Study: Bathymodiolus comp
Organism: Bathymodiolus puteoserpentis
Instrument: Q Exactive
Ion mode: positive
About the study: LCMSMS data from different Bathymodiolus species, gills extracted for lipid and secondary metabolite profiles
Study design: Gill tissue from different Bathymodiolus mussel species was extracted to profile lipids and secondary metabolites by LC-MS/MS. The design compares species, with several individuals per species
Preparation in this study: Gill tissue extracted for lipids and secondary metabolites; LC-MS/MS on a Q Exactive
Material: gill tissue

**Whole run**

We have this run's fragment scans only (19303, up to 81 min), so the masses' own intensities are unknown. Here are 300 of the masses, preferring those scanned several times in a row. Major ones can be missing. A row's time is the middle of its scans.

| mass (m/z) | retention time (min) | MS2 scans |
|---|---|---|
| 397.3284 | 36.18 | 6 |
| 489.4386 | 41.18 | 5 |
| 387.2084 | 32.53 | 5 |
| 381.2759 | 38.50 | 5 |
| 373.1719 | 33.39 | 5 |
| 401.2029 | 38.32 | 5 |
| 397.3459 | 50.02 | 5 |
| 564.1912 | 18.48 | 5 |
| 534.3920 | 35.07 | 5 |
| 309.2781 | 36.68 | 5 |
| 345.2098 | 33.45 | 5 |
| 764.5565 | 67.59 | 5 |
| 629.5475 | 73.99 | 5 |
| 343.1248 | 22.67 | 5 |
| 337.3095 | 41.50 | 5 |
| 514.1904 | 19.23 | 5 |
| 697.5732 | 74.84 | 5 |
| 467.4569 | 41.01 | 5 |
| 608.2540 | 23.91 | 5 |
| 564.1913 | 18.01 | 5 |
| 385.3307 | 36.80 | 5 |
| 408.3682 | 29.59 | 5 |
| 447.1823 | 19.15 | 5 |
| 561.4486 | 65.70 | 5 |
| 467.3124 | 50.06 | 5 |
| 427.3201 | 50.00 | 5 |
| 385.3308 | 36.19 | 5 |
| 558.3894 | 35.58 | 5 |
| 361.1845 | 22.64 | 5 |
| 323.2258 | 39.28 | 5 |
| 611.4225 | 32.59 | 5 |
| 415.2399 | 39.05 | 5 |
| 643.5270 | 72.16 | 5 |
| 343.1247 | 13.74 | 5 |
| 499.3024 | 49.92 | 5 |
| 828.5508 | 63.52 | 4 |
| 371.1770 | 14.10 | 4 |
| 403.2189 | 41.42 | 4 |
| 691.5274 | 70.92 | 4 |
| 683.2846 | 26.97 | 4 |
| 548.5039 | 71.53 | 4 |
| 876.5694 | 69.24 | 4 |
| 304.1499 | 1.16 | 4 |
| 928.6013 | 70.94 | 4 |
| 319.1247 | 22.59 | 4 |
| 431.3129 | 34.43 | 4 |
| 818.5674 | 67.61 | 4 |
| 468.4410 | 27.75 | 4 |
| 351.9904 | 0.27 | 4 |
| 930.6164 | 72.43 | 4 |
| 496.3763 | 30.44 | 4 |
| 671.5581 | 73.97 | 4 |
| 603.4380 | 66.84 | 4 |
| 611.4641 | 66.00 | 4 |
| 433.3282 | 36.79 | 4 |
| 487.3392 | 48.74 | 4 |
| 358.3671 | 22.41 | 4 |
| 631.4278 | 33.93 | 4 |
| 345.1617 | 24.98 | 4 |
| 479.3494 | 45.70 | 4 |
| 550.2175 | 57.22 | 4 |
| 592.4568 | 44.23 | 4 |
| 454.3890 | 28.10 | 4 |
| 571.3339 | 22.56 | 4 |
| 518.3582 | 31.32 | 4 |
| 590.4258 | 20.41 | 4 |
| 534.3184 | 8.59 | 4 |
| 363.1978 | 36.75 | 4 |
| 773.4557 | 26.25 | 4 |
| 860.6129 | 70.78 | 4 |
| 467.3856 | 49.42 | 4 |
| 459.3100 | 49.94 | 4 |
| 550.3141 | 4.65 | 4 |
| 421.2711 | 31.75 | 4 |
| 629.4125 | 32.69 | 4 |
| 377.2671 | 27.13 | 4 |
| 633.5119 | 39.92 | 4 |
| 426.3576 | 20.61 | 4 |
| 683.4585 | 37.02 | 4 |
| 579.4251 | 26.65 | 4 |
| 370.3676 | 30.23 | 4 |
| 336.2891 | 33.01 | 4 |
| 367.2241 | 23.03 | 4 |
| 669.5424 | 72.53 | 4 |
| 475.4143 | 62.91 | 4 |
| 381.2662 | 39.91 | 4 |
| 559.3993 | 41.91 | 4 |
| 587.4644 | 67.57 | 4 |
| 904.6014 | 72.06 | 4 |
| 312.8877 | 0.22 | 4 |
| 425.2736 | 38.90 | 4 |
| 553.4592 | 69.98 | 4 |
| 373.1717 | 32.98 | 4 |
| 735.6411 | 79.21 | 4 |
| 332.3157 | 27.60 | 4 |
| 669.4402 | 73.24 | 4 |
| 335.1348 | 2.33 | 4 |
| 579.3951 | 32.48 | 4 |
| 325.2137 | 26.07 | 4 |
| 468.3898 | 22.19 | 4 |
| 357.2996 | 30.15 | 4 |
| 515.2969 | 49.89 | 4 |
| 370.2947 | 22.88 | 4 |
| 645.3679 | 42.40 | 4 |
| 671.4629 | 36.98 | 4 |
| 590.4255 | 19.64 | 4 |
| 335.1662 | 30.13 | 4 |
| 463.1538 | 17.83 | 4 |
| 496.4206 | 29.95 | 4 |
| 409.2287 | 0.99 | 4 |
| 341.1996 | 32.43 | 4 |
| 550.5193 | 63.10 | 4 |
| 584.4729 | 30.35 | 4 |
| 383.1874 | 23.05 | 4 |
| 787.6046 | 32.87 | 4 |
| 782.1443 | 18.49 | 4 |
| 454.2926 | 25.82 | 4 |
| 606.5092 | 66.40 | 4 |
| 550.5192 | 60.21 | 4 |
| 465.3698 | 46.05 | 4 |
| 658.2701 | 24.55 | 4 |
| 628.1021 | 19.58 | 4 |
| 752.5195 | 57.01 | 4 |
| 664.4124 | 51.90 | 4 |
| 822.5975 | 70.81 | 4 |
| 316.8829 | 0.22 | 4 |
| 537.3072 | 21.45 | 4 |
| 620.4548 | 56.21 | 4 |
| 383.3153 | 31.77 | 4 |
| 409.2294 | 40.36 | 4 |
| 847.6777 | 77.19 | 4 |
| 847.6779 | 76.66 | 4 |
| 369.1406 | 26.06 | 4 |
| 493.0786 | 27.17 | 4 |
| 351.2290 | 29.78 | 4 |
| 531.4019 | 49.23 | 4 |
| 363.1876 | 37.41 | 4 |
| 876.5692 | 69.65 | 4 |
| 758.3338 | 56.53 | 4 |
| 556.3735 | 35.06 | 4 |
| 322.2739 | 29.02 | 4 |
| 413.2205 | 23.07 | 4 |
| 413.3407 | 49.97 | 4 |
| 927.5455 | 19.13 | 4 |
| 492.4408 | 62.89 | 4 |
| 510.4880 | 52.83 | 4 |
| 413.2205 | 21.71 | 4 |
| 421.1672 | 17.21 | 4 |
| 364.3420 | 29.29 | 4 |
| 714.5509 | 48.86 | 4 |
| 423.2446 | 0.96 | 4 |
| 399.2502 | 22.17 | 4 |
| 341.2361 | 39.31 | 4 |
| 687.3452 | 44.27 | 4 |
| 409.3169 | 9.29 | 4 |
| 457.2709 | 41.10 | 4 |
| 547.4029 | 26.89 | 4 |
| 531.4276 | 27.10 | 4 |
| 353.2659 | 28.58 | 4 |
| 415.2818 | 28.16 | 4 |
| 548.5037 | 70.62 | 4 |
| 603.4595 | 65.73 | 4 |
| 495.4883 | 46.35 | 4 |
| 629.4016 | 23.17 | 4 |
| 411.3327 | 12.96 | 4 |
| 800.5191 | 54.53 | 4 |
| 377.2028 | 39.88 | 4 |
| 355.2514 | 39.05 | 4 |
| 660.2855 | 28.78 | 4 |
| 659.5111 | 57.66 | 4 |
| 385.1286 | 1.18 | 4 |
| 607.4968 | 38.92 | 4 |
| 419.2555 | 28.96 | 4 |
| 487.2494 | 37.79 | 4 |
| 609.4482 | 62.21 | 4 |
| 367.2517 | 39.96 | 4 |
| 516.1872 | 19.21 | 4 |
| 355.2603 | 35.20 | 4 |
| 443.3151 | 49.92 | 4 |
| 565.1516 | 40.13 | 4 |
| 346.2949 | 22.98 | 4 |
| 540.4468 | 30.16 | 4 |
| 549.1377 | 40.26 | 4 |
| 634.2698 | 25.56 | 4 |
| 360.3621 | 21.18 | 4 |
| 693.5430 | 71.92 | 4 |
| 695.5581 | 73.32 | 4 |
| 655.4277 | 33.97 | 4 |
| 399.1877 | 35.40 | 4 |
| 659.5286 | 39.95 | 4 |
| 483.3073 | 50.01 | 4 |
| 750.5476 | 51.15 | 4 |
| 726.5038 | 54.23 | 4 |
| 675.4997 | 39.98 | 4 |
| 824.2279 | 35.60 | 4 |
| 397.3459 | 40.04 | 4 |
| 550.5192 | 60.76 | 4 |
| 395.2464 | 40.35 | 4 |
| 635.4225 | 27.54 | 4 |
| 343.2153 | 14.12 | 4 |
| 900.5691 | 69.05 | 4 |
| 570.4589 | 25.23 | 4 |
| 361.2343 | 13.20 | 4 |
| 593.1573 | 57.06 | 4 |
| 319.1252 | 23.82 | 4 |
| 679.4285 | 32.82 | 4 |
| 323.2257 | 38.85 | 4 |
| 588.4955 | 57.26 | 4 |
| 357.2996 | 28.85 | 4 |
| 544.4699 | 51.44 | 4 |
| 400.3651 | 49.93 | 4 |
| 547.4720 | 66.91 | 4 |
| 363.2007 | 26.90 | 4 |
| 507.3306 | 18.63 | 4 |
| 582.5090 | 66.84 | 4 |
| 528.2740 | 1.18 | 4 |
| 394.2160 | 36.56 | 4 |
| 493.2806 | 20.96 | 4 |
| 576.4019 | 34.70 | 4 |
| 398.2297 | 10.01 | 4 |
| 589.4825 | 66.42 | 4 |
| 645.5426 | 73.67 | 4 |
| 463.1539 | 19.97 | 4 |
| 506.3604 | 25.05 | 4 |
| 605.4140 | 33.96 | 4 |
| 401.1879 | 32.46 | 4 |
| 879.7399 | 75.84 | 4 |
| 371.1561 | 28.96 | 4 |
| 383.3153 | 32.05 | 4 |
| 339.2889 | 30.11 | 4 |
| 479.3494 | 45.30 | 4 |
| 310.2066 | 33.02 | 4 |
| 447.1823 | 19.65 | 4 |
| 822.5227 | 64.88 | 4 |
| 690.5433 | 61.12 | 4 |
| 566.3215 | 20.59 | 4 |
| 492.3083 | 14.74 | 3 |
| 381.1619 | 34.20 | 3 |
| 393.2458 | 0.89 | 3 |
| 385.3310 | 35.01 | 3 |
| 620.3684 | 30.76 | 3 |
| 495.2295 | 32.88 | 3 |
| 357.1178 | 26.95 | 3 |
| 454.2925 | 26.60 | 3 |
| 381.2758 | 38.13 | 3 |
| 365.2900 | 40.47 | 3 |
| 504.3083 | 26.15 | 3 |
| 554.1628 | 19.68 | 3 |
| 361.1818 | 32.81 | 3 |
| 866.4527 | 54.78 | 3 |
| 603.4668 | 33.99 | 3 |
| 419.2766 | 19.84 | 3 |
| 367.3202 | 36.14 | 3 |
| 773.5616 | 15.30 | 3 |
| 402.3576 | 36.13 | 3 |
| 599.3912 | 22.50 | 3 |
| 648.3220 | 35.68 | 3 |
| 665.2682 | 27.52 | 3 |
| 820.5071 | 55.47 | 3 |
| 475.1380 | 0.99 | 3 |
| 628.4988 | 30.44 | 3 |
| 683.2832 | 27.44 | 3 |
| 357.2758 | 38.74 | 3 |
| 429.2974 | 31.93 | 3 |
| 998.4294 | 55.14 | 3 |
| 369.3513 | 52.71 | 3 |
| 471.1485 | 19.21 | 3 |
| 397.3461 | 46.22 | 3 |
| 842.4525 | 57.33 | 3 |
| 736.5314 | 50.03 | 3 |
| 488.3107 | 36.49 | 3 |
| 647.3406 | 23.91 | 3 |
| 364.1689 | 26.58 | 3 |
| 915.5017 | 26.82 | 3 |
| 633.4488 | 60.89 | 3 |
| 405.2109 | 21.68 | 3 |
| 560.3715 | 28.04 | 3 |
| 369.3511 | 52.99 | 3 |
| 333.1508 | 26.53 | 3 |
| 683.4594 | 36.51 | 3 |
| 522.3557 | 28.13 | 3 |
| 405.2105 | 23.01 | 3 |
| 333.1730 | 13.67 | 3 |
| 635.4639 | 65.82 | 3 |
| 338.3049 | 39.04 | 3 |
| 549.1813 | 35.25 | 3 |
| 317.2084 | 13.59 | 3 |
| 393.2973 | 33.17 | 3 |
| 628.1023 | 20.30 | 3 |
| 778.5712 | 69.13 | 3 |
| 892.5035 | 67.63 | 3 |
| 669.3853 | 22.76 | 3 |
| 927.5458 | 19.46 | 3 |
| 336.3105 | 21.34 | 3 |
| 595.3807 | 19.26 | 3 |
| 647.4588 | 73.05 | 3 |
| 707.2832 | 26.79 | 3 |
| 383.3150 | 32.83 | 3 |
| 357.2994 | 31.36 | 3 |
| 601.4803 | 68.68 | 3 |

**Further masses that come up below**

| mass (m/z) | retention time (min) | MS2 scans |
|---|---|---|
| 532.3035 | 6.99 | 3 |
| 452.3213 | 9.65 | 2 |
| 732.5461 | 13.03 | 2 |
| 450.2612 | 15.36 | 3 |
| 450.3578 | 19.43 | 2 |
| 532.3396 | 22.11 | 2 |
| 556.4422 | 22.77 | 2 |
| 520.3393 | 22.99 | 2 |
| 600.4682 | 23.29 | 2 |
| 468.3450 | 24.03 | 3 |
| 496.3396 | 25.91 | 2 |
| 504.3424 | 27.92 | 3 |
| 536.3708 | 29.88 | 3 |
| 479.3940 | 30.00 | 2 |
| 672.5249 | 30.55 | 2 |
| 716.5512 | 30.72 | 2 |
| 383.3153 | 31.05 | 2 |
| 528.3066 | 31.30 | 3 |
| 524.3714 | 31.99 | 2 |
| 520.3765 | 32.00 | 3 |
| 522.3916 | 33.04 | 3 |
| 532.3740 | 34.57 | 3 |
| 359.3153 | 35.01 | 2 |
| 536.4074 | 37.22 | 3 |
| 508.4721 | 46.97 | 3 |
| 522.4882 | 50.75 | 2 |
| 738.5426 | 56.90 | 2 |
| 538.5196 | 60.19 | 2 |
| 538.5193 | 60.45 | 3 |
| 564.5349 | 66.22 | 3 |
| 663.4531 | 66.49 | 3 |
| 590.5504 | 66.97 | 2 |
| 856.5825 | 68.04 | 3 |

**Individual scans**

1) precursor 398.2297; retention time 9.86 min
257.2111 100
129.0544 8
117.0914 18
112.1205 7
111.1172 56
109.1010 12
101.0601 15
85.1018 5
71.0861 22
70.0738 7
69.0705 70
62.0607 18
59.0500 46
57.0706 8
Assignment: Fragments are those of a lysophosphatidylethanolamine. Mass fits LPE 12:0, C17H36NO7P, as [M+H]+.
Peak assignments:
- 57.0706 C4H9+
- 59.0500 C3H7O+
- 62.0607 C2H8NO+
- 69.0705 C5H9+
- 71.0861 C5H11+
- 85.1018 C6H13+
- 101.0601 C5H9O2+
- 109.1010 C8H13+
- 111.1172 C8H15+
- 117.0914 C6H13O2+
- 129.0544 C6H9O3+
- 257.2111 C15H29O3+

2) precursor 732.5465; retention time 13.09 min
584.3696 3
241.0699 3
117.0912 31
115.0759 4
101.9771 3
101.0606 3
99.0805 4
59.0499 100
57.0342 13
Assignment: C36H74O13, seen as [M+NH4]+; assigned to PPG (12), CC(O)COC(C)COC(C)COC(C)COC(C)COC(C)COC(C)COC(C)COC(C)COC(C)COC(C)COC(C)CO. (p = 0.94).
Peak assignments:
- 57.0342 C3H5O+
- 59.0499 C3H7O+
- 99.0805 C6H11O+
- 117.0912 C6H13O2+
Ranked candidates for C36H74O13 [M+NH4]+:
- PPG (12), CC(O)COC(C)COC(C)COC(C)COC(C)COC(C)COC(C)COC(C)COC(C)COC(C)COC(C)COC(C)CO (0.94)
- not listed (0.06)

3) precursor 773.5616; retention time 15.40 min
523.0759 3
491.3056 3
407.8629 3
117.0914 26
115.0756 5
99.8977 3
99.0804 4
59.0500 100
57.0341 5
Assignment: Likely CC(O)COC(C)COC(C)COC(C)COC(C)COC(C)COC(C)COC(C)COC(C)COC(C)COC(C)COC(C)COC(C)CO (C39H80O14, [M+H]+). (p = 0.77). Class: Organooxygen compounds.
Peak assignments:
- 57.0341 C3H5O+
- 59.0500 C3H7O+
- 115.0756 C6H11O2+
- 117.0914 C6H13O2+
Ranked candidates for C39H80O14 [M+H]+:
- CC(O)COC(C)COC(C)COC(C)COC(C)COC(C)COC(C)COC(C)COC(C)COC(C)COC(C)COC(C)COC(C)CO (0.77)
- not listed (0.23)

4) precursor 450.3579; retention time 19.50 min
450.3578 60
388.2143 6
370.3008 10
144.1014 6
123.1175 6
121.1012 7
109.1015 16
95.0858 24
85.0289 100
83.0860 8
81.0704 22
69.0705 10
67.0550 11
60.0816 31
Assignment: acylcarnitine; CAR 20:3; C27H47NO4; [M+H]+. Double-bond position and branching are not determined.
Peak assignments:
- 60.0816 C3H10N+
- 67.0550 C5H7+
- 69.0705 C5H9+
- 81.0704 C6H9+
- 83.0860 C6H11+
- 85.0289 C4H5O2+
- 95.0858 C7H11+
- 109.1015 C8H13+
- 121.1012 C9H13+
- 123.1175 C9H15+
- 144.1014 C7H14NO2+
- 450.3578 C27H48NO4+ (precursor)

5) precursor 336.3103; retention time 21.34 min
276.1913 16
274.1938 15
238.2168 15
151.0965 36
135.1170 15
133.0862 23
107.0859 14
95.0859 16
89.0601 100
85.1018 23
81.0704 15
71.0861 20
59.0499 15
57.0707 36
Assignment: Likely Triethylene Glycol Monododecyl Ether, CCCCCCCCCCCCOCCOCCOCCO or a close isomer (C18H38O4, [M+NH4]+). (p = 0.75). Class: Organooxygen compounds.
Peak assignments:
- 57.0707 C4H9+
- 59.0499 C3H7O+
- 71.0861 C5H11+
- 81.0704 C6H9+
- 85.1018 C6H13+
- 95.0859 C7H11+
- 107.0859 C8H11+
- 135.1170 C10H15+
- 151.0965 C6H15O4+
- 238.2168 C15H28NO+
Ranked candidates for C18H38O4 [M+NH4]+:
- Triethylene Glycol Monododecyl Ether, CCCCCCCCCCCCOCCOCCOCCO (0.43)
- not listed (0.57)

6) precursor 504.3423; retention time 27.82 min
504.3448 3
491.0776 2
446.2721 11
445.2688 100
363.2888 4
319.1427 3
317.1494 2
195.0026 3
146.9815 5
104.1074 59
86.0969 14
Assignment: Tentatively the lipid LPC O-16:0 (C24H52NO6P, [M+Na]+). (p = 0.63).
Peak assignments:
- 86.0969 C5H12N+
- 104.1074 C5H14NO+
- 146.9815 C2H5NaO4P+
- 445.2688 C21H43NaO6P+
- 504.3448 C24H52NNaO6P+ (precursor)

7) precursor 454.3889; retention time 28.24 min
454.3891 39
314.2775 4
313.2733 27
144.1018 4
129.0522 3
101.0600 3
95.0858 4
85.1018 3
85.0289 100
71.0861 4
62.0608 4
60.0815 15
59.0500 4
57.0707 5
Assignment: Fragments are those of a acylcarnitine. Mass fits CAR 20:1, C27H51NO4, as [M+H]+.
Peak assignments:
- 57.0707 C4H9+
- 60.0815 C3H10N+
- 62.0608 C2H8NO+
- 85.0289 C4H5O2+
- 454.3891 C27H52NO4+ (precursor)

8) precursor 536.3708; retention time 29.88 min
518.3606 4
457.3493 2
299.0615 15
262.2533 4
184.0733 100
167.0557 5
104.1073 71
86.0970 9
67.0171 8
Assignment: Fragments are those of a lysophosphatidylcholine. Mass fits LPC 19:1, C27H54NO7P, as [M+H]+.
Peak assignments:
- 67.0171 C4H3O+
- 86.0970 C5H12N+
- 104.1073 C5H14NO+
- 184.0733 C5H15NO4P+
- 518.3606 C27H53NO6P+

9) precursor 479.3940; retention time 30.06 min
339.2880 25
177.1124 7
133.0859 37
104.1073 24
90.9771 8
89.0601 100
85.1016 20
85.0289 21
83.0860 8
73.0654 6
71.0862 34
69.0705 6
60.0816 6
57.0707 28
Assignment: Tentatively 3,6,9,12,15,18-Hexaoxadotriacontan-1-ol, CCCCCCCCCCCCCCOCCOCCOCCOCCOCCOCCO or a related isomer (C26H54O7, [M+H]+). (p = 0.63). Class: Organooxygen compounds.
Peak assignments:
- 57.0707 C4H9+
- 69.0705 C5H9+
- 71.0862 C5H11+
- 73.0654 C4H9O+
- 83.0860 C6H11+
- 85.0289 C4H5O2+
- 85.1016 C6H13+

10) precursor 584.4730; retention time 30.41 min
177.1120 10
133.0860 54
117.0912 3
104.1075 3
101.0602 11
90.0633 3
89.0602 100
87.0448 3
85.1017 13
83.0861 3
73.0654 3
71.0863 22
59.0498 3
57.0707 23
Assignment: Tentatively CCCCCCCCCCCCCCOCCOCCOCCOCCOCCOCCOCCOCCO or a related isomer (C30H62O9, [M+NH4]+). (p = 0.60).
Peak assignments:
- 57.0707 C4H9+
- 71.0863 C5H11+
- 85.1017 C6H13+
- 89.0602 C4H9O2+
- 101.0602 C5H9O2+
- 133.0860 C6H13O3+
- 177.1120 C8H17O4+

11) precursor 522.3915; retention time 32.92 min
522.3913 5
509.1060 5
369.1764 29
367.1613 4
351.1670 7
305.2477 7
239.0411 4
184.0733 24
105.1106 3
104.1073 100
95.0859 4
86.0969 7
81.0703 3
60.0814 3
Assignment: Lipid LPC O-19:1 (C27H56NO6P, [M+H]+); chains and positions are not fixed. (p = 0.90).
Peak assignments:
- 86.0969 C5H12N+
- 104.1073 C5H14NO+
- 184.0733 C5H15NO4P+
- 522.3913 C27H57NO6P+ (precursor)

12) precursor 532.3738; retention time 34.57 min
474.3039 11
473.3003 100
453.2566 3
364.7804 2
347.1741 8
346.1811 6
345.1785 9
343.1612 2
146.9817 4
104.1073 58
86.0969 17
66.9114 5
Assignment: LPC O-18:0, C26H56NO6P, [M+Na]+ (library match). Branching and the place of the chain on the backbone are not determined.
Peak assignments:
- 86.0969 C5H12N+
- 104.1073 C5H14NO+
- 146.9817 C2H5NaO4P+
- 473.3003 C23H47NaO6P+

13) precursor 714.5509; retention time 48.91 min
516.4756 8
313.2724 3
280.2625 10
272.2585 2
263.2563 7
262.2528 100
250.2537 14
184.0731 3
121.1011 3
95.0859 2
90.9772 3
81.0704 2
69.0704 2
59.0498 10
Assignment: Likely the lipid HexCer 34:2;O3 (C40H75NO9, [M+H]+). (p = 0.73).
Peak assignments:
- 59.0498 C3H7O+
- 250.2537 C17H32N+
- 262.2528 C18H32N+

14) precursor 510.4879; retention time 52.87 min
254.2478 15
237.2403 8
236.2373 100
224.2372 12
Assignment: Likely the lipid Cer 32:1;O2 (C32H63NO3, [M+H]+). (p = 0.84).
Peak assignments:
- 224.2372 C15H30N+
- 236.2373 C16H30N+
- 254.2478 C16H32NO+

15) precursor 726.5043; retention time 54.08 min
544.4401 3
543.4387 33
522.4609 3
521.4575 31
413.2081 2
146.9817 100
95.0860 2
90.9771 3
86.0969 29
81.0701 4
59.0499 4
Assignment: Lipid PC 30:1 (C38H74NO8P, [M+Na]+); chains and positions are not fixed. (p = 0.99).
Peak assignments:
- 81.0701 C6H9+
- 86.0969 C5H12N+
- 146.9817 C2H5NaO4P+
- 521.4575 C33H61O4+
- 543.4387 C33H60NaO4+

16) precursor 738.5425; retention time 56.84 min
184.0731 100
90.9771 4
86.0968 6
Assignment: [M+H]+ of PC O-34:5, C42H76NO7P (rule-based lipid annotation).
Peak assignments:
- 86.0968 C5H12N+
- 184.0731 C5H15NO4P+

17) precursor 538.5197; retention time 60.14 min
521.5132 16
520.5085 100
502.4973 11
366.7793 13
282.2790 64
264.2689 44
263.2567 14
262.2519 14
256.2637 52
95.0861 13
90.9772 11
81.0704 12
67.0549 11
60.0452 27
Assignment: The fragments point to ceramide: Cer 18:1;O2/16:0, C34H67NO3, [M+H]+. Double-bond positions are not determined.
Peak assignments:
- 60.0452 C2H6NO+
- 67.0549 C5H7+
- 81.0704 C6H9+
- 95.0861 C7H11+
- 256.2637 C16H34NO+
- 264.2689 C18H34N+
- 282.2790 C18H36NO+
- 520.5085 C34H66NO2+

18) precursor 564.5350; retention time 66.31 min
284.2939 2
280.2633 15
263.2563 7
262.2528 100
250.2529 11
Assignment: Tentatively the lipid Cer 36:2;O2 (C36H69NO3, [M+H]+). (p = 0.64).
Peak assignments:
- 250.2529 C17H32N+
- 262.2528 C18H32N+
- 280.2633 C18H34NO+

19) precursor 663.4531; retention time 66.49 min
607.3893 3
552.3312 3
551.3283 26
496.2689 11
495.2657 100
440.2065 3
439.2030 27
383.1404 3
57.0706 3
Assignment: Likely Tris(2,4-di-tert-butylphenyl)phosphate, CC(C)(C)c1ccc(OP(=O)(Oc2ccc(C(C)(C)C)cc2C(C)(C)C)Oc2ccc(C(C)(C)C)cc2C(C)(C)C)c(C(C)(C)C)c1 (C42H63O4P, [M+H]+). (p = 0.83). Class: Organic phosphoric acids and derivatives.
Peak assignments:
- 439.2030 C26H32O4P+
- 495.2657 C30H40O4P+
- 551.3283 C34H48O4P+
Ranked candidates for C42H63O4P [M+H]+:
- Tris(2,4-di-tert-butylphenyl)phosphate, CC(C)(C)c1ccc(OP(=O)(Oc2ccc(C(C)(C)C)cc2C(C)(C)C)Oc2ccc(C(C)(C)C)cc2C(C)(C)C)c(C(C)(C)C)c1 (0.83)
- not listed (0.17)

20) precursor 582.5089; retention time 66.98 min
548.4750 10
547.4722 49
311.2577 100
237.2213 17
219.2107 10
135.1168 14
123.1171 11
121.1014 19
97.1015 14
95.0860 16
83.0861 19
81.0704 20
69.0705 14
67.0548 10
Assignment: Fragments are those of a diacylglycerol. Mass fits DG 16:1_16:1, C35H64O5, as [M+NH4]+. Double-bond positions are not determined.
Peak assignments:
- 67.0548 C5H7+
- 69.0705 C5H9+
- 81.0704 C6H9+
- 83.0861 C6H11+
- 95.0860 C7H11+
- 97.1015 C7H13+
- 121.1014 C9H13+
- 123.1171 C9H15+
- 135.1168 C10H15+
- 219.2107 C16H27+
- 237.2213 C16H29O+
- 547.4722 C35H63O4+

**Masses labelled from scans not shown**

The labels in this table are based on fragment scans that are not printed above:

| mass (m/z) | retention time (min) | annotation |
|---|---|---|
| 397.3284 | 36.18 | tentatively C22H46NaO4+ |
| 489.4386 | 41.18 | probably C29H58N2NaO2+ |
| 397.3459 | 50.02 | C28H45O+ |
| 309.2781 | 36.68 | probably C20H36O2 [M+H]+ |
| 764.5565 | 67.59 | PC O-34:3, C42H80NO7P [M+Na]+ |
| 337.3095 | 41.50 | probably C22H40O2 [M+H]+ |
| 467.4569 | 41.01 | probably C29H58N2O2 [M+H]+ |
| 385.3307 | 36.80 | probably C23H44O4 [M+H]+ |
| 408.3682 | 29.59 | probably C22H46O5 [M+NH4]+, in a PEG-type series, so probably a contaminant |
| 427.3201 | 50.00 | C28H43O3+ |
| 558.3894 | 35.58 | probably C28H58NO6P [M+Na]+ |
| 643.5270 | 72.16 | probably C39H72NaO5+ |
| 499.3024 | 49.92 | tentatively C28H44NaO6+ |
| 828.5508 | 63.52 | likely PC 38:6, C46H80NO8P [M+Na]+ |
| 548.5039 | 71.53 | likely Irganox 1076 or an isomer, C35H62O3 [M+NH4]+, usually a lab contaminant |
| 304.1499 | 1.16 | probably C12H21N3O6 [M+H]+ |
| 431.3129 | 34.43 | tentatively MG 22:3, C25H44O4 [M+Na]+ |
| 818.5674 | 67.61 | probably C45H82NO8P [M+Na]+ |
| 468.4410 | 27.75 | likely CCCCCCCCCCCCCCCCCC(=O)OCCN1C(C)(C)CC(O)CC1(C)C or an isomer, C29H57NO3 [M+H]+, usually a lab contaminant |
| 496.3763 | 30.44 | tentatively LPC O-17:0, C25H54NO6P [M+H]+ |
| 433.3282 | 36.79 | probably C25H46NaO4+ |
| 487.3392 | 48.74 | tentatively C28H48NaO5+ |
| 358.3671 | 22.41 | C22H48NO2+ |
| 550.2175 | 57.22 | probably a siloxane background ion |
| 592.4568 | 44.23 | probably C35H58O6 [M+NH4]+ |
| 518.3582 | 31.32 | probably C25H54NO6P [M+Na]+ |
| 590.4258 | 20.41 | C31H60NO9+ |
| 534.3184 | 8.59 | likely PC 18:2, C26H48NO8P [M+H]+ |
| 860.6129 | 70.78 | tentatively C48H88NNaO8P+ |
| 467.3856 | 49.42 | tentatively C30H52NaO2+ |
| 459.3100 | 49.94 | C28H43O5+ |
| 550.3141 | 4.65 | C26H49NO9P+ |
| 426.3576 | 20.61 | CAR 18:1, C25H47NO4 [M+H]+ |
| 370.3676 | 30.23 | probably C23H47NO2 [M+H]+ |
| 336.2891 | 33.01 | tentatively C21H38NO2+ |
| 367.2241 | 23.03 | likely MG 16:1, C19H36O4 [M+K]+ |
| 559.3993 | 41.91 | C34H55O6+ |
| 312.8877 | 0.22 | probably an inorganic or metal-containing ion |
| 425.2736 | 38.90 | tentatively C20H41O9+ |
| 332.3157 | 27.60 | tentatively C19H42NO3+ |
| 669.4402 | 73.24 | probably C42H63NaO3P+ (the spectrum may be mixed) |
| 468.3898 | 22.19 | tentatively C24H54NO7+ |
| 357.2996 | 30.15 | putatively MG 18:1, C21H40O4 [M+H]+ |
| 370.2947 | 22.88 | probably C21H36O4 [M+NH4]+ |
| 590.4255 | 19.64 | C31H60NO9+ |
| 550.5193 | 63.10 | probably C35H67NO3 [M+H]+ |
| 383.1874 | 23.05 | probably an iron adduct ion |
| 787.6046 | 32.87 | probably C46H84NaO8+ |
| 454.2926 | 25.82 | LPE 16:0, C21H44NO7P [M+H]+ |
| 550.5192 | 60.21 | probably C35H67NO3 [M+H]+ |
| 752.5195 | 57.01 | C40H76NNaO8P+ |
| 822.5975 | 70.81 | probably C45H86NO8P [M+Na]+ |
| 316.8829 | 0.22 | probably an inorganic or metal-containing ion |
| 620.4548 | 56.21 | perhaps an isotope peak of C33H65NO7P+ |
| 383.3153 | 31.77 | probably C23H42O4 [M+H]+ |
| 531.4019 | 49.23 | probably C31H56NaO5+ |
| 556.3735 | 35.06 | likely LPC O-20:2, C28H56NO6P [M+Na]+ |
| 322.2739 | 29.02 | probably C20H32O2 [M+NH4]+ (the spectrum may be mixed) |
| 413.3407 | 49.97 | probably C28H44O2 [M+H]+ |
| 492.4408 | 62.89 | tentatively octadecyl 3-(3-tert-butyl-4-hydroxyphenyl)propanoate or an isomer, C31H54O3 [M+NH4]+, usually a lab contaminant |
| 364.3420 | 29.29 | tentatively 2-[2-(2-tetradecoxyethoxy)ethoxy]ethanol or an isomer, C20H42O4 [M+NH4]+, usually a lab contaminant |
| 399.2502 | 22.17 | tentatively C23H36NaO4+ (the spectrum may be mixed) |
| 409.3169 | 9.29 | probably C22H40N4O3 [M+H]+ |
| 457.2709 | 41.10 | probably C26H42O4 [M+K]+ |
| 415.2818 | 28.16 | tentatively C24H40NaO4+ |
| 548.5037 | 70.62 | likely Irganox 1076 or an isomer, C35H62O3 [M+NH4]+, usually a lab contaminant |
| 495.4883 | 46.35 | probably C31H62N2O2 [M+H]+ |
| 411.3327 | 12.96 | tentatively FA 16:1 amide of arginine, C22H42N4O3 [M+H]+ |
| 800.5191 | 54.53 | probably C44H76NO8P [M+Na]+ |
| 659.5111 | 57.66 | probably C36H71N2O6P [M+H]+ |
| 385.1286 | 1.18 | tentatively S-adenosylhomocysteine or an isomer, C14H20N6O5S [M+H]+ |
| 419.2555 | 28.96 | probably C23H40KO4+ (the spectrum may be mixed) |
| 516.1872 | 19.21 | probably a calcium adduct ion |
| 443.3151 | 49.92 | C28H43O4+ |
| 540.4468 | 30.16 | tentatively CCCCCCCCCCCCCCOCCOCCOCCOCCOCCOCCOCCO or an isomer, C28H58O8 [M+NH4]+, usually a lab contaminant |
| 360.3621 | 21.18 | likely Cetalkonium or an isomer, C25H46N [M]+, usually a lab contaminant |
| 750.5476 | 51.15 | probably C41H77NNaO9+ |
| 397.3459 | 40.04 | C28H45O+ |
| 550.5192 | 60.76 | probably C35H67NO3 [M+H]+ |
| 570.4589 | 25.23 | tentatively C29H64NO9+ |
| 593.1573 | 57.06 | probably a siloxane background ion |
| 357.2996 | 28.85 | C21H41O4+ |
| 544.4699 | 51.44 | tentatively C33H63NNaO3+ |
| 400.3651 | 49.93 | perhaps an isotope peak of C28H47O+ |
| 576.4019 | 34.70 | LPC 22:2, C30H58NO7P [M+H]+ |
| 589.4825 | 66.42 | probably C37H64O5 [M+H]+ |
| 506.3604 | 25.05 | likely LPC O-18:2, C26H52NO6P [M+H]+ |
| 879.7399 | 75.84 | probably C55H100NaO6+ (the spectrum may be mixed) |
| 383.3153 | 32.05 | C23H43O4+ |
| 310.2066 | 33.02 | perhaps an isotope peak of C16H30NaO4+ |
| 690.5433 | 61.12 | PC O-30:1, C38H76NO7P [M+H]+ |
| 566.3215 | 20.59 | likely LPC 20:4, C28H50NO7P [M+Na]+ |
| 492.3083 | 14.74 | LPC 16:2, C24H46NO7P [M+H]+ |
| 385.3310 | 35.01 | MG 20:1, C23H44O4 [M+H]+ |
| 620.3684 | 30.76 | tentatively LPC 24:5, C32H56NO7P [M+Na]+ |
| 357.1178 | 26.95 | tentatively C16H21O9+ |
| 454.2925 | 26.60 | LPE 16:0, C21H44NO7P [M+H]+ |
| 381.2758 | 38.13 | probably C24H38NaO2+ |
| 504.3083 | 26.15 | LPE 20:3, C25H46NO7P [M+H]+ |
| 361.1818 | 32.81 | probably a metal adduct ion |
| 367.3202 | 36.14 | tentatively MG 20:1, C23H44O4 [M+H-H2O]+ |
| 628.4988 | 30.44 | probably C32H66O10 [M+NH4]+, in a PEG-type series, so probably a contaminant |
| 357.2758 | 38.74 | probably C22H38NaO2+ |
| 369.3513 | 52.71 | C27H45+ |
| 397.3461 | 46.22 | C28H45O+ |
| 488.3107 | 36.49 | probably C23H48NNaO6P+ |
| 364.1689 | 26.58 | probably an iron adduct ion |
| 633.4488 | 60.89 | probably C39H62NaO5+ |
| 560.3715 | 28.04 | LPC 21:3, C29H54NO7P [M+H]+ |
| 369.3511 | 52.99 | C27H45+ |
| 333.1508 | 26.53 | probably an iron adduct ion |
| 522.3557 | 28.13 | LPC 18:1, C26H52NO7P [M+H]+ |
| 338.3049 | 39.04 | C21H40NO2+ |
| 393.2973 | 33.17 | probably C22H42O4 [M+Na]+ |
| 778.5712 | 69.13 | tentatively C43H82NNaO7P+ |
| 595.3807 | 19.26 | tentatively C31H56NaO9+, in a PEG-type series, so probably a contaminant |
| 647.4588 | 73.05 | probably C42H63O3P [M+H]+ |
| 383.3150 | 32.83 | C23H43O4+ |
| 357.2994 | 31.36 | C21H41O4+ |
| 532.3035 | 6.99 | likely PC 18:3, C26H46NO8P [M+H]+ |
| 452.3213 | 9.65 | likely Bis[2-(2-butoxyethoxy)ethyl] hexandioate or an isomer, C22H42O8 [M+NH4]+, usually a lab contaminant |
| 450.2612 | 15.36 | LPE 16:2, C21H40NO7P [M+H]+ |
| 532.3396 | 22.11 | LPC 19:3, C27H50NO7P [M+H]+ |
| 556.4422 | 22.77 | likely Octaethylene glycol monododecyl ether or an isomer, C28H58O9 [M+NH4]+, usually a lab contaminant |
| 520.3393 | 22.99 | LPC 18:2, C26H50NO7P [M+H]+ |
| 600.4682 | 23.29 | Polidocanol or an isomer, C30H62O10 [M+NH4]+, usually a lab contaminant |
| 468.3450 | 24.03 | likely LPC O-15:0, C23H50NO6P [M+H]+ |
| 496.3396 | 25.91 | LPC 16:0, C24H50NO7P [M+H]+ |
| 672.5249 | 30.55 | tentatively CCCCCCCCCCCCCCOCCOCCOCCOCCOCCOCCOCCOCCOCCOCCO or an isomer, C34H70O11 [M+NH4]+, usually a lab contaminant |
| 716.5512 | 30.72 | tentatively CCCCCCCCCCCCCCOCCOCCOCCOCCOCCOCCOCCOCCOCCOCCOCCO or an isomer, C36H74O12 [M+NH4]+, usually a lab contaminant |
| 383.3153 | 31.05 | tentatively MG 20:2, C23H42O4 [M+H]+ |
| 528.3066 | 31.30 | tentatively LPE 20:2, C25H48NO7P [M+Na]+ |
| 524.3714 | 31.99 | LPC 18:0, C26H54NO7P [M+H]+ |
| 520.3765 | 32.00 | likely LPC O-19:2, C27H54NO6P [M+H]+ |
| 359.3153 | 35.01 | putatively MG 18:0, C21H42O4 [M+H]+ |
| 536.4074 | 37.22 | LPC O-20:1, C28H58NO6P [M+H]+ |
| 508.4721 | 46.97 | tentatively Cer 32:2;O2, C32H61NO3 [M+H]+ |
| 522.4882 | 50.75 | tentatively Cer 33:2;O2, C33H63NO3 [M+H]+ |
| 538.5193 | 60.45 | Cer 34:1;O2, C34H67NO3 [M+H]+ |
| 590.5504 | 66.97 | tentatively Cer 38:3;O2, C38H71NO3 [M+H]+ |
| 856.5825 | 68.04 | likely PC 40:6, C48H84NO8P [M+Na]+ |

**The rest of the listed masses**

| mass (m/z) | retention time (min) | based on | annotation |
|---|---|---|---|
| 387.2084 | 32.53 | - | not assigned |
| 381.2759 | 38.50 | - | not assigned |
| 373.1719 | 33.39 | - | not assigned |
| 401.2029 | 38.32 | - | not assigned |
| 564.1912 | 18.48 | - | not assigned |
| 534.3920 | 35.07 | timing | probably [M+H]+ of the molecule that gives 556.3735 (likely LPC O-20:2) |
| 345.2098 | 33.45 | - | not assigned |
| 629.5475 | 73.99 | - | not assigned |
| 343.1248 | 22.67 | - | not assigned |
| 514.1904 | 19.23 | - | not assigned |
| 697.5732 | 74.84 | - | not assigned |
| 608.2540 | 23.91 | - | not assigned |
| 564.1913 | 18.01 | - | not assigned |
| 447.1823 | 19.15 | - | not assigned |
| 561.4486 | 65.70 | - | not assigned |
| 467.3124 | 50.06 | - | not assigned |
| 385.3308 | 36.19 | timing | probably [M+H]+ of the molecule that gives 367.3202 (tentatively MG 20:1) |
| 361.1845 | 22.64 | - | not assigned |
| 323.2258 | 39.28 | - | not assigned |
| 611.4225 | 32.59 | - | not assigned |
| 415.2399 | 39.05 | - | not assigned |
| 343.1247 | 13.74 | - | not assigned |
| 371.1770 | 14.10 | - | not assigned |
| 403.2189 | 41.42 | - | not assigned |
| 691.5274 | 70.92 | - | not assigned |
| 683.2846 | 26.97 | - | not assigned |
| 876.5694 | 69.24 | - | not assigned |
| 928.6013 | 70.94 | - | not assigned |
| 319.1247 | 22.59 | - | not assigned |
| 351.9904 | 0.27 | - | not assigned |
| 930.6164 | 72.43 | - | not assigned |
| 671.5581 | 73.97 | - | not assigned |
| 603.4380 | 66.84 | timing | probably [M+K]+ of the molecule that gives 582.5090 (DG 16:1_16:1) |
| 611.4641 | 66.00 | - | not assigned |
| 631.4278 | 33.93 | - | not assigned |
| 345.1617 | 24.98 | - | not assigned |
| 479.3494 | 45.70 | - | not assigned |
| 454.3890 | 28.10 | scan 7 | CAR 20:1, C27H51NO4 [M+H]+ |
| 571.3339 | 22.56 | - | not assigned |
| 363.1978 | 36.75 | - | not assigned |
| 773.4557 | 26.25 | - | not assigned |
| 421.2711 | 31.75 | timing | probably [M+K]+ of the molecule that gives 383.3153 (C23H42O4) |
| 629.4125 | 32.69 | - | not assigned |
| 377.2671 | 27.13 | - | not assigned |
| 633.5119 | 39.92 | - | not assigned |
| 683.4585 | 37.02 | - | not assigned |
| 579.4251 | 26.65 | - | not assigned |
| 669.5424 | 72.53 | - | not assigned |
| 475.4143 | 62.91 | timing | probably [M+H]+ of the molecule that gives 492.4408 (C31H54O3), usually a lab contaminant |
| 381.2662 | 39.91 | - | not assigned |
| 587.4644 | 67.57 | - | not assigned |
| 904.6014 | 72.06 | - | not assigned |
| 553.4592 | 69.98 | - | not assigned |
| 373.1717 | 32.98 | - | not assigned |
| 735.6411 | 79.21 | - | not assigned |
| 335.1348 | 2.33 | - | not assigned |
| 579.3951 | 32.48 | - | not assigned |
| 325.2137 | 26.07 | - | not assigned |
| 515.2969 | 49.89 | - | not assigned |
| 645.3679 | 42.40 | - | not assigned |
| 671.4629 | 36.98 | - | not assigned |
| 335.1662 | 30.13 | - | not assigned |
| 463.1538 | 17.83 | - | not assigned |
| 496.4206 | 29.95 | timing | probably [M+NH4]+ of the molecule that gives 479.3940 (tentatively 3,6,9,12,15,18-Hexaoxadotriacontan-1-ol or an isomer), usually a lab contaminant |
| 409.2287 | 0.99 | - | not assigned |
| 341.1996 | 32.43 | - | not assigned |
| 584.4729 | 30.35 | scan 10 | tentatively CCCCCCCCCCCCCCOCCOCCOCCOCCOCCOCCOCCOCCO or an isomer, C30H62O9 [M+NH4]+, usually a lab contaminant |
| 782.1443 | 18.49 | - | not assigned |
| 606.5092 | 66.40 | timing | probably [M+NH4]+ of the molecule that gives 589.4825 (C37H64O5) |
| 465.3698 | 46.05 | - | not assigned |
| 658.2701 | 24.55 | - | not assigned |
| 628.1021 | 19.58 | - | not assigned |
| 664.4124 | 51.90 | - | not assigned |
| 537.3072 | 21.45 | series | likely an ethoxylated polymer, in a series 44.026 Da apart in neutral mass |
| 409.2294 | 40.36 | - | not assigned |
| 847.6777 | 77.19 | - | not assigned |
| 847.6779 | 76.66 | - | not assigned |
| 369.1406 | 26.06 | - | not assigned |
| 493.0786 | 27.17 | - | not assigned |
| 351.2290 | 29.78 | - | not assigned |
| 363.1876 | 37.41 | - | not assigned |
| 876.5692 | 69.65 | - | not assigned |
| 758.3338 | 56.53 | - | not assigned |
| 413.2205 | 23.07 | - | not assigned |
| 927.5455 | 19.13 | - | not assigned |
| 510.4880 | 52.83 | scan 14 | likely Cer 32:1;O2, C32H63NO3 [M+H]+ |
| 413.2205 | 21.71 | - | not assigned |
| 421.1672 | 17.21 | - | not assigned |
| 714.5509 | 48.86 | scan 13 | likely HexCer 34:2;O3, C40H75NO9 [M+H]+ |
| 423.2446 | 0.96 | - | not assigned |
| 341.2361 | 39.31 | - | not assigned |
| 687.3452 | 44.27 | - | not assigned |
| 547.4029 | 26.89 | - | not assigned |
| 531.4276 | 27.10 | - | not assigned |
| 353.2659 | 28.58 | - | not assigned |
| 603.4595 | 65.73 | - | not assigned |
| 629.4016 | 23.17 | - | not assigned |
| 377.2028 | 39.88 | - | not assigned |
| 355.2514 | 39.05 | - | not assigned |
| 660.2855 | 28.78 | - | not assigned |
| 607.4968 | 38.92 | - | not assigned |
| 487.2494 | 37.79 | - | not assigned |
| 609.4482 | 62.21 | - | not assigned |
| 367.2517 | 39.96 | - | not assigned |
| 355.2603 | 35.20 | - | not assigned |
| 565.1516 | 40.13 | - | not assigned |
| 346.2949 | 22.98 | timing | probably [M+NH4]+ of the molecule that gives 367.2241 (likely MG 16:1) |
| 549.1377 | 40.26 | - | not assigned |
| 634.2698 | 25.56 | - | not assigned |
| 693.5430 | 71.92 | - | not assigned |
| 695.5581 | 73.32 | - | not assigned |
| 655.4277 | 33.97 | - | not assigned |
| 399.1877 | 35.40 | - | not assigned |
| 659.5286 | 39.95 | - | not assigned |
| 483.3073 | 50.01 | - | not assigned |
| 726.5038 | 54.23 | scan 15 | PC 30:1, C38H74NO8P [M+Na]+ |
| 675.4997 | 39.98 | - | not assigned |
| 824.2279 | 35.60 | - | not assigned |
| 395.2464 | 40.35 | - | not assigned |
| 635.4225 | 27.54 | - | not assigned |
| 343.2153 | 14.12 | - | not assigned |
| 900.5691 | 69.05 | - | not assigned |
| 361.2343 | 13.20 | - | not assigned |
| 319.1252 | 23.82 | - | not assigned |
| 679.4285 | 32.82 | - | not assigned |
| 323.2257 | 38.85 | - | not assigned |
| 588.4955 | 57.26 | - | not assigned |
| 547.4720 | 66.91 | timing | probably [M+H-H2O]+ of the molecule that gives 582.5090 (DG 16:1_16:1) |
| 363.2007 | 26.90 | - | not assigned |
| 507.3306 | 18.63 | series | likely an ethoxylated polymer, in a series 44.026 Da apart in neutral mass |
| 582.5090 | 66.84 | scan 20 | DG 16:1_16:1, C35H64O5 [M+NH4]+ |
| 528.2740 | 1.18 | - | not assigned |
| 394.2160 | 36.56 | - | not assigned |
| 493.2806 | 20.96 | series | likely an ethoxylated polymer, in a series 44.026 Da apart in neutral mass |
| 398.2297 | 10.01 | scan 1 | LPE 12:0, C17H36NO7P [M+H]+ |
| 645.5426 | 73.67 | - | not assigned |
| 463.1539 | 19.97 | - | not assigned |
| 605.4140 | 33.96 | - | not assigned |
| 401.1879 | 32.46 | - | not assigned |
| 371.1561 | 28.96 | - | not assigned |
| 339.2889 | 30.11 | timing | probably [M+H-H2O]+ of the molecule that gives 357.2996 (putatively MG 18:1) |
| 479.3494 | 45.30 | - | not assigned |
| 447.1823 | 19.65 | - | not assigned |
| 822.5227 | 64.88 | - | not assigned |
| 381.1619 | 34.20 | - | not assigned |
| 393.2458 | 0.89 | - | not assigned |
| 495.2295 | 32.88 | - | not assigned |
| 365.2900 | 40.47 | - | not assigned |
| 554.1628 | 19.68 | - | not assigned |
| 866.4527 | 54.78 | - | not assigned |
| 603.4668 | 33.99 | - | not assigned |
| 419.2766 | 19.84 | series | likely an ethoxylated polymer, in a series 44.026 Da apart in neutral mass |
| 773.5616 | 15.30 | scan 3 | likely CC(O)COC(C)COC(C)COC(C)COC(C)COC(C)COC(C)COC(C)COC(C)COC(C)COC(C)COC(C)COC(C)CO, C39H80O14 [M+H]+, usually a lab contaminant |
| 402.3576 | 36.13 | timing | probably [M+NH4]+ of the molecule that gives 367.3202 (tentatively MG 20:1) |
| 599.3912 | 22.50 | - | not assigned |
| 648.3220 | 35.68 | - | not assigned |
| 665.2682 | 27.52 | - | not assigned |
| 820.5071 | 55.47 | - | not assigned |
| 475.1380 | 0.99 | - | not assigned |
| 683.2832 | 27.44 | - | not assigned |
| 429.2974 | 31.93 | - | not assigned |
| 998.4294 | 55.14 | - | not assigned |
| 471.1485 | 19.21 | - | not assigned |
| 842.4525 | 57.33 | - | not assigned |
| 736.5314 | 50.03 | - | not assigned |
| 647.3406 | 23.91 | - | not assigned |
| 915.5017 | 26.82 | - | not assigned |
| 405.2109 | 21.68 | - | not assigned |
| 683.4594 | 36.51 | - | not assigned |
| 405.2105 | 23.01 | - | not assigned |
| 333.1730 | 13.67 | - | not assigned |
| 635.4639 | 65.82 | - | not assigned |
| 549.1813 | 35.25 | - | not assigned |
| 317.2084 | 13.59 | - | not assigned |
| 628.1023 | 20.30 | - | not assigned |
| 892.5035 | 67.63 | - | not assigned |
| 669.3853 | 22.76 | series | likely an ethoxylated polymer, in a series 44.026 Da apart in neutral mass |
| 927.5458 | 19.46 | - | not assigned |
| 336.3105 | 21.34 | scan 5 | likely Triethylene Glycol Monododecyl Ether or an isomer, C18H38O4 [M+NH4]+, usually a lab contaminant |
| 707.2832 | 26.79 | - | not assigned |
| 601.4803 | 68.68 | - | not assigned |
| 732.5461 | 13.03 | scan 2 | PPG (12), C36H74O13 [M+NH4]+, usually a lab contaminant |
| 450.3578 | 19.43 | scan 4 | CAR 20:3, C27H47NO4 [M+H]+ |
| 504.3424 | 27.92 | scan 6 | tentatively LPC O-16:0, C24H52NO6P [M+Na]+ |
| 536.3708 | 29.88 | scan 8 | LPC 19:1, C27H54NO7P [M+H]+ |
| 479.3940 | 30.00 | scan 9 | tentatively 3,6,9,12,15,18-Hexaoxadotriacontan-1-ol or an isomer, C26H54O7 [M+H]+, usually a lab contaminant |
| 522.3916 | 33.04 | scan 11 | LPC O-19:1, C27H56NO6P [M+H]+ |
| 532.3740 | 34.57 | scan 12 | putatively LPC O-18:0, C26H56NO6P [M+Na]+ |
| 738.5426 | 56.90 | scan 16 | PC O-34:5, C42H76NO7P [M+H]+ |
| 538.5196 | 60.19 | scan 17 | Cer 18:1;O2/16:0, C34H67NO3 [M+H]+ |
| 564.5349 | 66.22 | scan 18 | tentatively Cer 36:2;O2, C36H69NO3 [M+H]+ |
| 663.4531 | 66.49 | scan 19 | likely Tris(2,4-di-tert-butylphenyl)phosphate, C42H63O4P [M+H]+, usually a lab contaminant |

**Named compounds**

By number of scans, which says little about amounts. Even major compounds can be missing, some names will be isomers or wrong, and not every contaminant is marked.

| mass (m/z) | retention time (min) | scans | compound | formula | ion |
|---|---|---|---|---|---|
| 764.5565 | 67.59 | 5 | PC O-34:3 | C42H80NO7P | [M+Na]+ |
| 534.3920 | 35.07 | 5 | likely LPC O-20:2 | C28H56NO6P | probably [M+H]+ |
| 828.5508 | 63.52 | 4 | likely PC 38:6 | C46H80NO8P | [M+Na]+ |
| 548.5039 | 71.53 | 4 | likely Irganox 1076 or an isomer, usually a lab contaminant | C35H62O3 | [M+NH4]+ |
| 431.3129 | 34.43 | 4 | tentatively MG 22:3 | C25H44O4 | [M+Na]+ |
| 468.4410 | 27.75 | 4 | likely CCCCCCCCCCCCCCCCCC(=O)OCCN1C(C)(C)CC(O)CC1(C)C or an isomer, usually a lab contaminant | C29H57NO3 | [M+H]+ |
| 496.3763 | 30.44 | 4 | tentatively LPC O-17:0 | C25H54NO6P | [M+H]+ |
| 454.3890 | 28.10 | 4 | CAR 20:1 | C27H51NO4 | [M+H]+ |
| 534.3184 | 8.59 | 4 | likely PC 18:2 | C26H48NO8P | [M+H]+ |
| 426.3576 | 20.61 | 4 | CAR 18:1 | C25H47NO4 | [M+H]+ |
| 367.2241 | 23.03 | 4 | likely MG 16:1 | C19H36O4 | [M+K]+ |
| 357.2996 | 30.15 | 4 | putatively MG 18:1 | C21H40O4 | [M+H]+ |
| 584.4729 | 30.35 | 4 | tentatively CCCCCCCCCCCCCCOCCOCCOCCOCCOCCOCCOCCOCCO or an isomer, usually a lab contaminant | C30H62O9 | [M+NH4]+ |
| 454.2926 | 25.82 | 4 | LPE 16:0 | C21H44NO7P | [M+H]+ |
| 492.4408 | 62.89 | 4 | tentatively octadecyl 3-(3-tert-butyl-4-hydroxyphenyl)propanoate or an isomer, usually a lab contaminant | C31H54O3 | [M+NH4]+ |
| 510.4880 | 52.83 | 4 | likely Cer 32:1;O2 | C32H63NO3 | [M+H]+ |
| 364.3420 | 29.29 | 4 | tentatively 2-[2-(2-tetradecoxyethoxy)ethoxy]ethanol or an isomer, usually a lab contaminant | C20H42O4 | [M+NH4]+ |
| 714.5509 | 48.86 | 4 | likely HexCer 34:2;O3 | C40H75NO9 | [M+H]+ |
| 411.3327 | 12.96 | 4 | tentatively FA 16:1 amide of arginine | C22H42N4O3 | [M+H]+ |
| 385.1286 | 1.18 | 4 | tentatively S-adenosylhomocysteine or an isomer | C14H20N6O5S | [M+H]+ |
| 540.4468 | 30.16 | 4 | tentatively CCCCCCCCCCCCCCOCCOCCOCCOCCOCCOCCOCCO or an isomer, usually a lab contaminant | C28H58O8 | [M+NH4]+ |
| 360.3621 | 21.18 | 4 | likely Cetalkonium or an isomer, usually a lab contaminant | C25H46N | [M]+ |
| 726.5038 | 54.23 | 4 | PC 30:1 | C38H74NO8P | [M+Na]+ |
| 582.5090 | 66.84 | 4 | DG 16:1_16:1 | C35H64O5 | [M+NH4]+ |
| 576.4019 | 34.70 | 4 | LPC 22:2 | C30H58NO7P | [M+H]+ |
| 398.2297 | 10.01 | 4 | LPE 12:0 | C17H36NO7P | [M+H]+ |
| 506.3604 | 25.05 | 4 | likely LPC O-18:2 | C26H52NO6P | [M+H]+ |
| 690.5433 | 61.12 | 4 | PC O-30:1 | C38H76NO7P | [M+H]+ |
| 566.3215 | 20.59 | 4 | likely LPC 20:4 | C28H50NO7P | [M+Na]+ |
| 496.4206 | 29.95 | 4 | tentatively 3,6,9,12,15,18-Hexaoxadotriacontan-1-ol or an isomer, usually a lab contaminant | C26H54O7 | probably [M+NH4]+ |
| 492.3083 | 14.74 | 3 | LPC 16:2 | C24H46NO7P | [M+H]+ |
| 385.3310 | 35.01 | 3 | MG 20:1 | C23H44O4 | [M+H]+ |
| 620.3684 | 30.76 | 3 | tentatively LPC 24:5 | C32H56NO7P | [M+Na]+ |
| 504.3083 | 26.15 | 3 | LPE 20:3 | C25H46NO7P | [M+H]+ |
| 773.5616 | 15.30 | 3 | likely CC(O)COC(C)COC(C)COC(C)COC(C)COC(C)COC(C)COC(C)COC(C)COC(C)COC(C)COC(C)COC(C)CO, usually a lab contaminant | C39H80O14 | [M+H]+ |
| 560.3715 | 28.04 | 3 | LPC 21:3 | C29H54NO7P | [M+H]+ |
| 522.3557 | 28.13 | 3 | LPC 18:1 | C26H52NO7P | [M+H]+ |
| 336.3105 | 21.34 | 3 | likely Triethylene Glycol Monododecyl Ether or an isomer, usually a lab contaminant | C18H38O4 | [M+NH4]+ |
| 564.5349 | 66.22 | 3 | tentatively Cer 36:2;O2 | C36H69NO3 | [M+H]+ |
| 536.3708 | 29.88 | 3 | LPC 19:1 | C27H54NO7P | [M+H]+ |
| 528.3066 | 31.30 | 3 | tentatively LPE 20:2 | C25H48NO7P | [M+Na]+ |
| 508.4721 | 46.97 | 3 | tentatively Cer 32:2;O2 | C32H61NO3 | [M+H]+ |
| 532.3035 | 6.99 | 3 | likely PC 18:3 | C26H46NO8P | [M+H]+ |
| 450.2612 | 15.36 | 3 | LPE 16:2 | C21H40NO7P | [M+H]+ |
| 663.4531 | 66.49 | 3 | likely Tris(2,4-di-tert-butylphenyl)phosphate, usually a lab contaminant | C42H63O4P | [M+H]+ |
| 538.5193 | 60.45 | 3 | Cer 34:1;O2 | C34H67NO3 | [M+H]+ |
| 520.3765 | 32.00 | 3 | likely LPC O-19:2 | C27H54NO6P | [M+H]+ |
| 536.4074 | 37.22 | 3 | LPC O-20:1 | C28H58NO6P | [M+H]+ |
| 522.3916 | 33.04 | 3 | LPC O-19:1 | C27H56NO6P | [M+H]+ |
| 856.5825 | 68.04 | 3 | likely PC 40:6 | C48H84NO8P | [M+Na]+ |
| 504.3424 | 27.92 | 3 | tentatively LPC O-16:0 | C24H52NO6P | [M+Na]+ |
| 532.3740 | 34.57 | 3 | putatively LPC O-18:0 | C26H56NO6P | [M+Na]+ |
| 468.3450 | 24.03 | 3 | likely LPC O-15:0 | C23H50NO6P | [M+H]+ |
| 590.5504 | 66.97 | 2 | tentatively Cer 38:3;O2 | C38H71NO3 | [M+H]+ |
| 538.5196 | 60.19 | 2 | Cer 18:1;O2/16:0 | C34H67NO3 | [M+H]+ |
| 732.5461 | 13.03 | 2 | PPG (12), usually a lab contaminant | C36H74O13 | [M+NH4]+ |
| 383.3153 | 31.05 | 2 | tentatively MG 20:2 | C23H42O4 | [M+H]+ |
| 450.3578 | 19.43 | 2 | CAR 20:3 | C27H47NO4 | [M+H]+ |
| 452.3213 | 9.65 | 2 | likely Bis[2-(2-butoxyethoxy)ethyl] hexandioate or an isomer, usually a lab contaminant | C22H42O8 | [M+NH4]+ |
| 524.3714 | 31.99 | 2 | LPC 18:0 | C26H54NO7P | [M+H]+ |
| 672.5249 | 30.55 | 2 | tentatively CCCCCCCCCCCCCCOCCOCCOCCOCCOCCOCCOCCOCCOCCOCCO or an isomer, usually a lab contaminant | C34H70O11 | [M+NH4]+ |
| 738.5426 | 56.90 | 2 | PC O-34:5 | C42H76NO7P | [M+H]+ |
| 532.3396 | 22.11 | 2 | LPC 19:3 | C27H50NO7P | [M+H]+ |
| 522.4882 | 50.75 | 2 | tentatively Cer 33:2;O2 | C33H63NO3 | [M+H]+ |
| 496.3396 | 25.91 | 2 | LPC 16:0 | C24H50NO7P | [M+H]+ |
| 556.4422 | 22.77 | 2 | likely Octaethylene glycol monododecyl ether or an isomer, usually a lab contaminant | C28H58O9 | [M+NH4]+ |
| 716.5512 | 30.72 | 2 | tentatively CCCCCCCCCCCCCCOCCOCCOCCOCCOCCOCCOCCOCCOCCOCCOCCO or an isomer, usually a lab contaminant | C36H74O12 | [M+NH4]+ |
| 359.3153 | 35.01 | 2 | putatively MG 18:0 | C21H42O4 | [M+H]+ |
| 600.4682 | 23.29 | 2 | Polidocanol or an isomer, usually a lab contaminant | C30H62O10 | [M+NH4]+ |
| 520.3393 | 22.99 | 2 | LPC 18:2 | C26H50NO7P | [M+H]+ |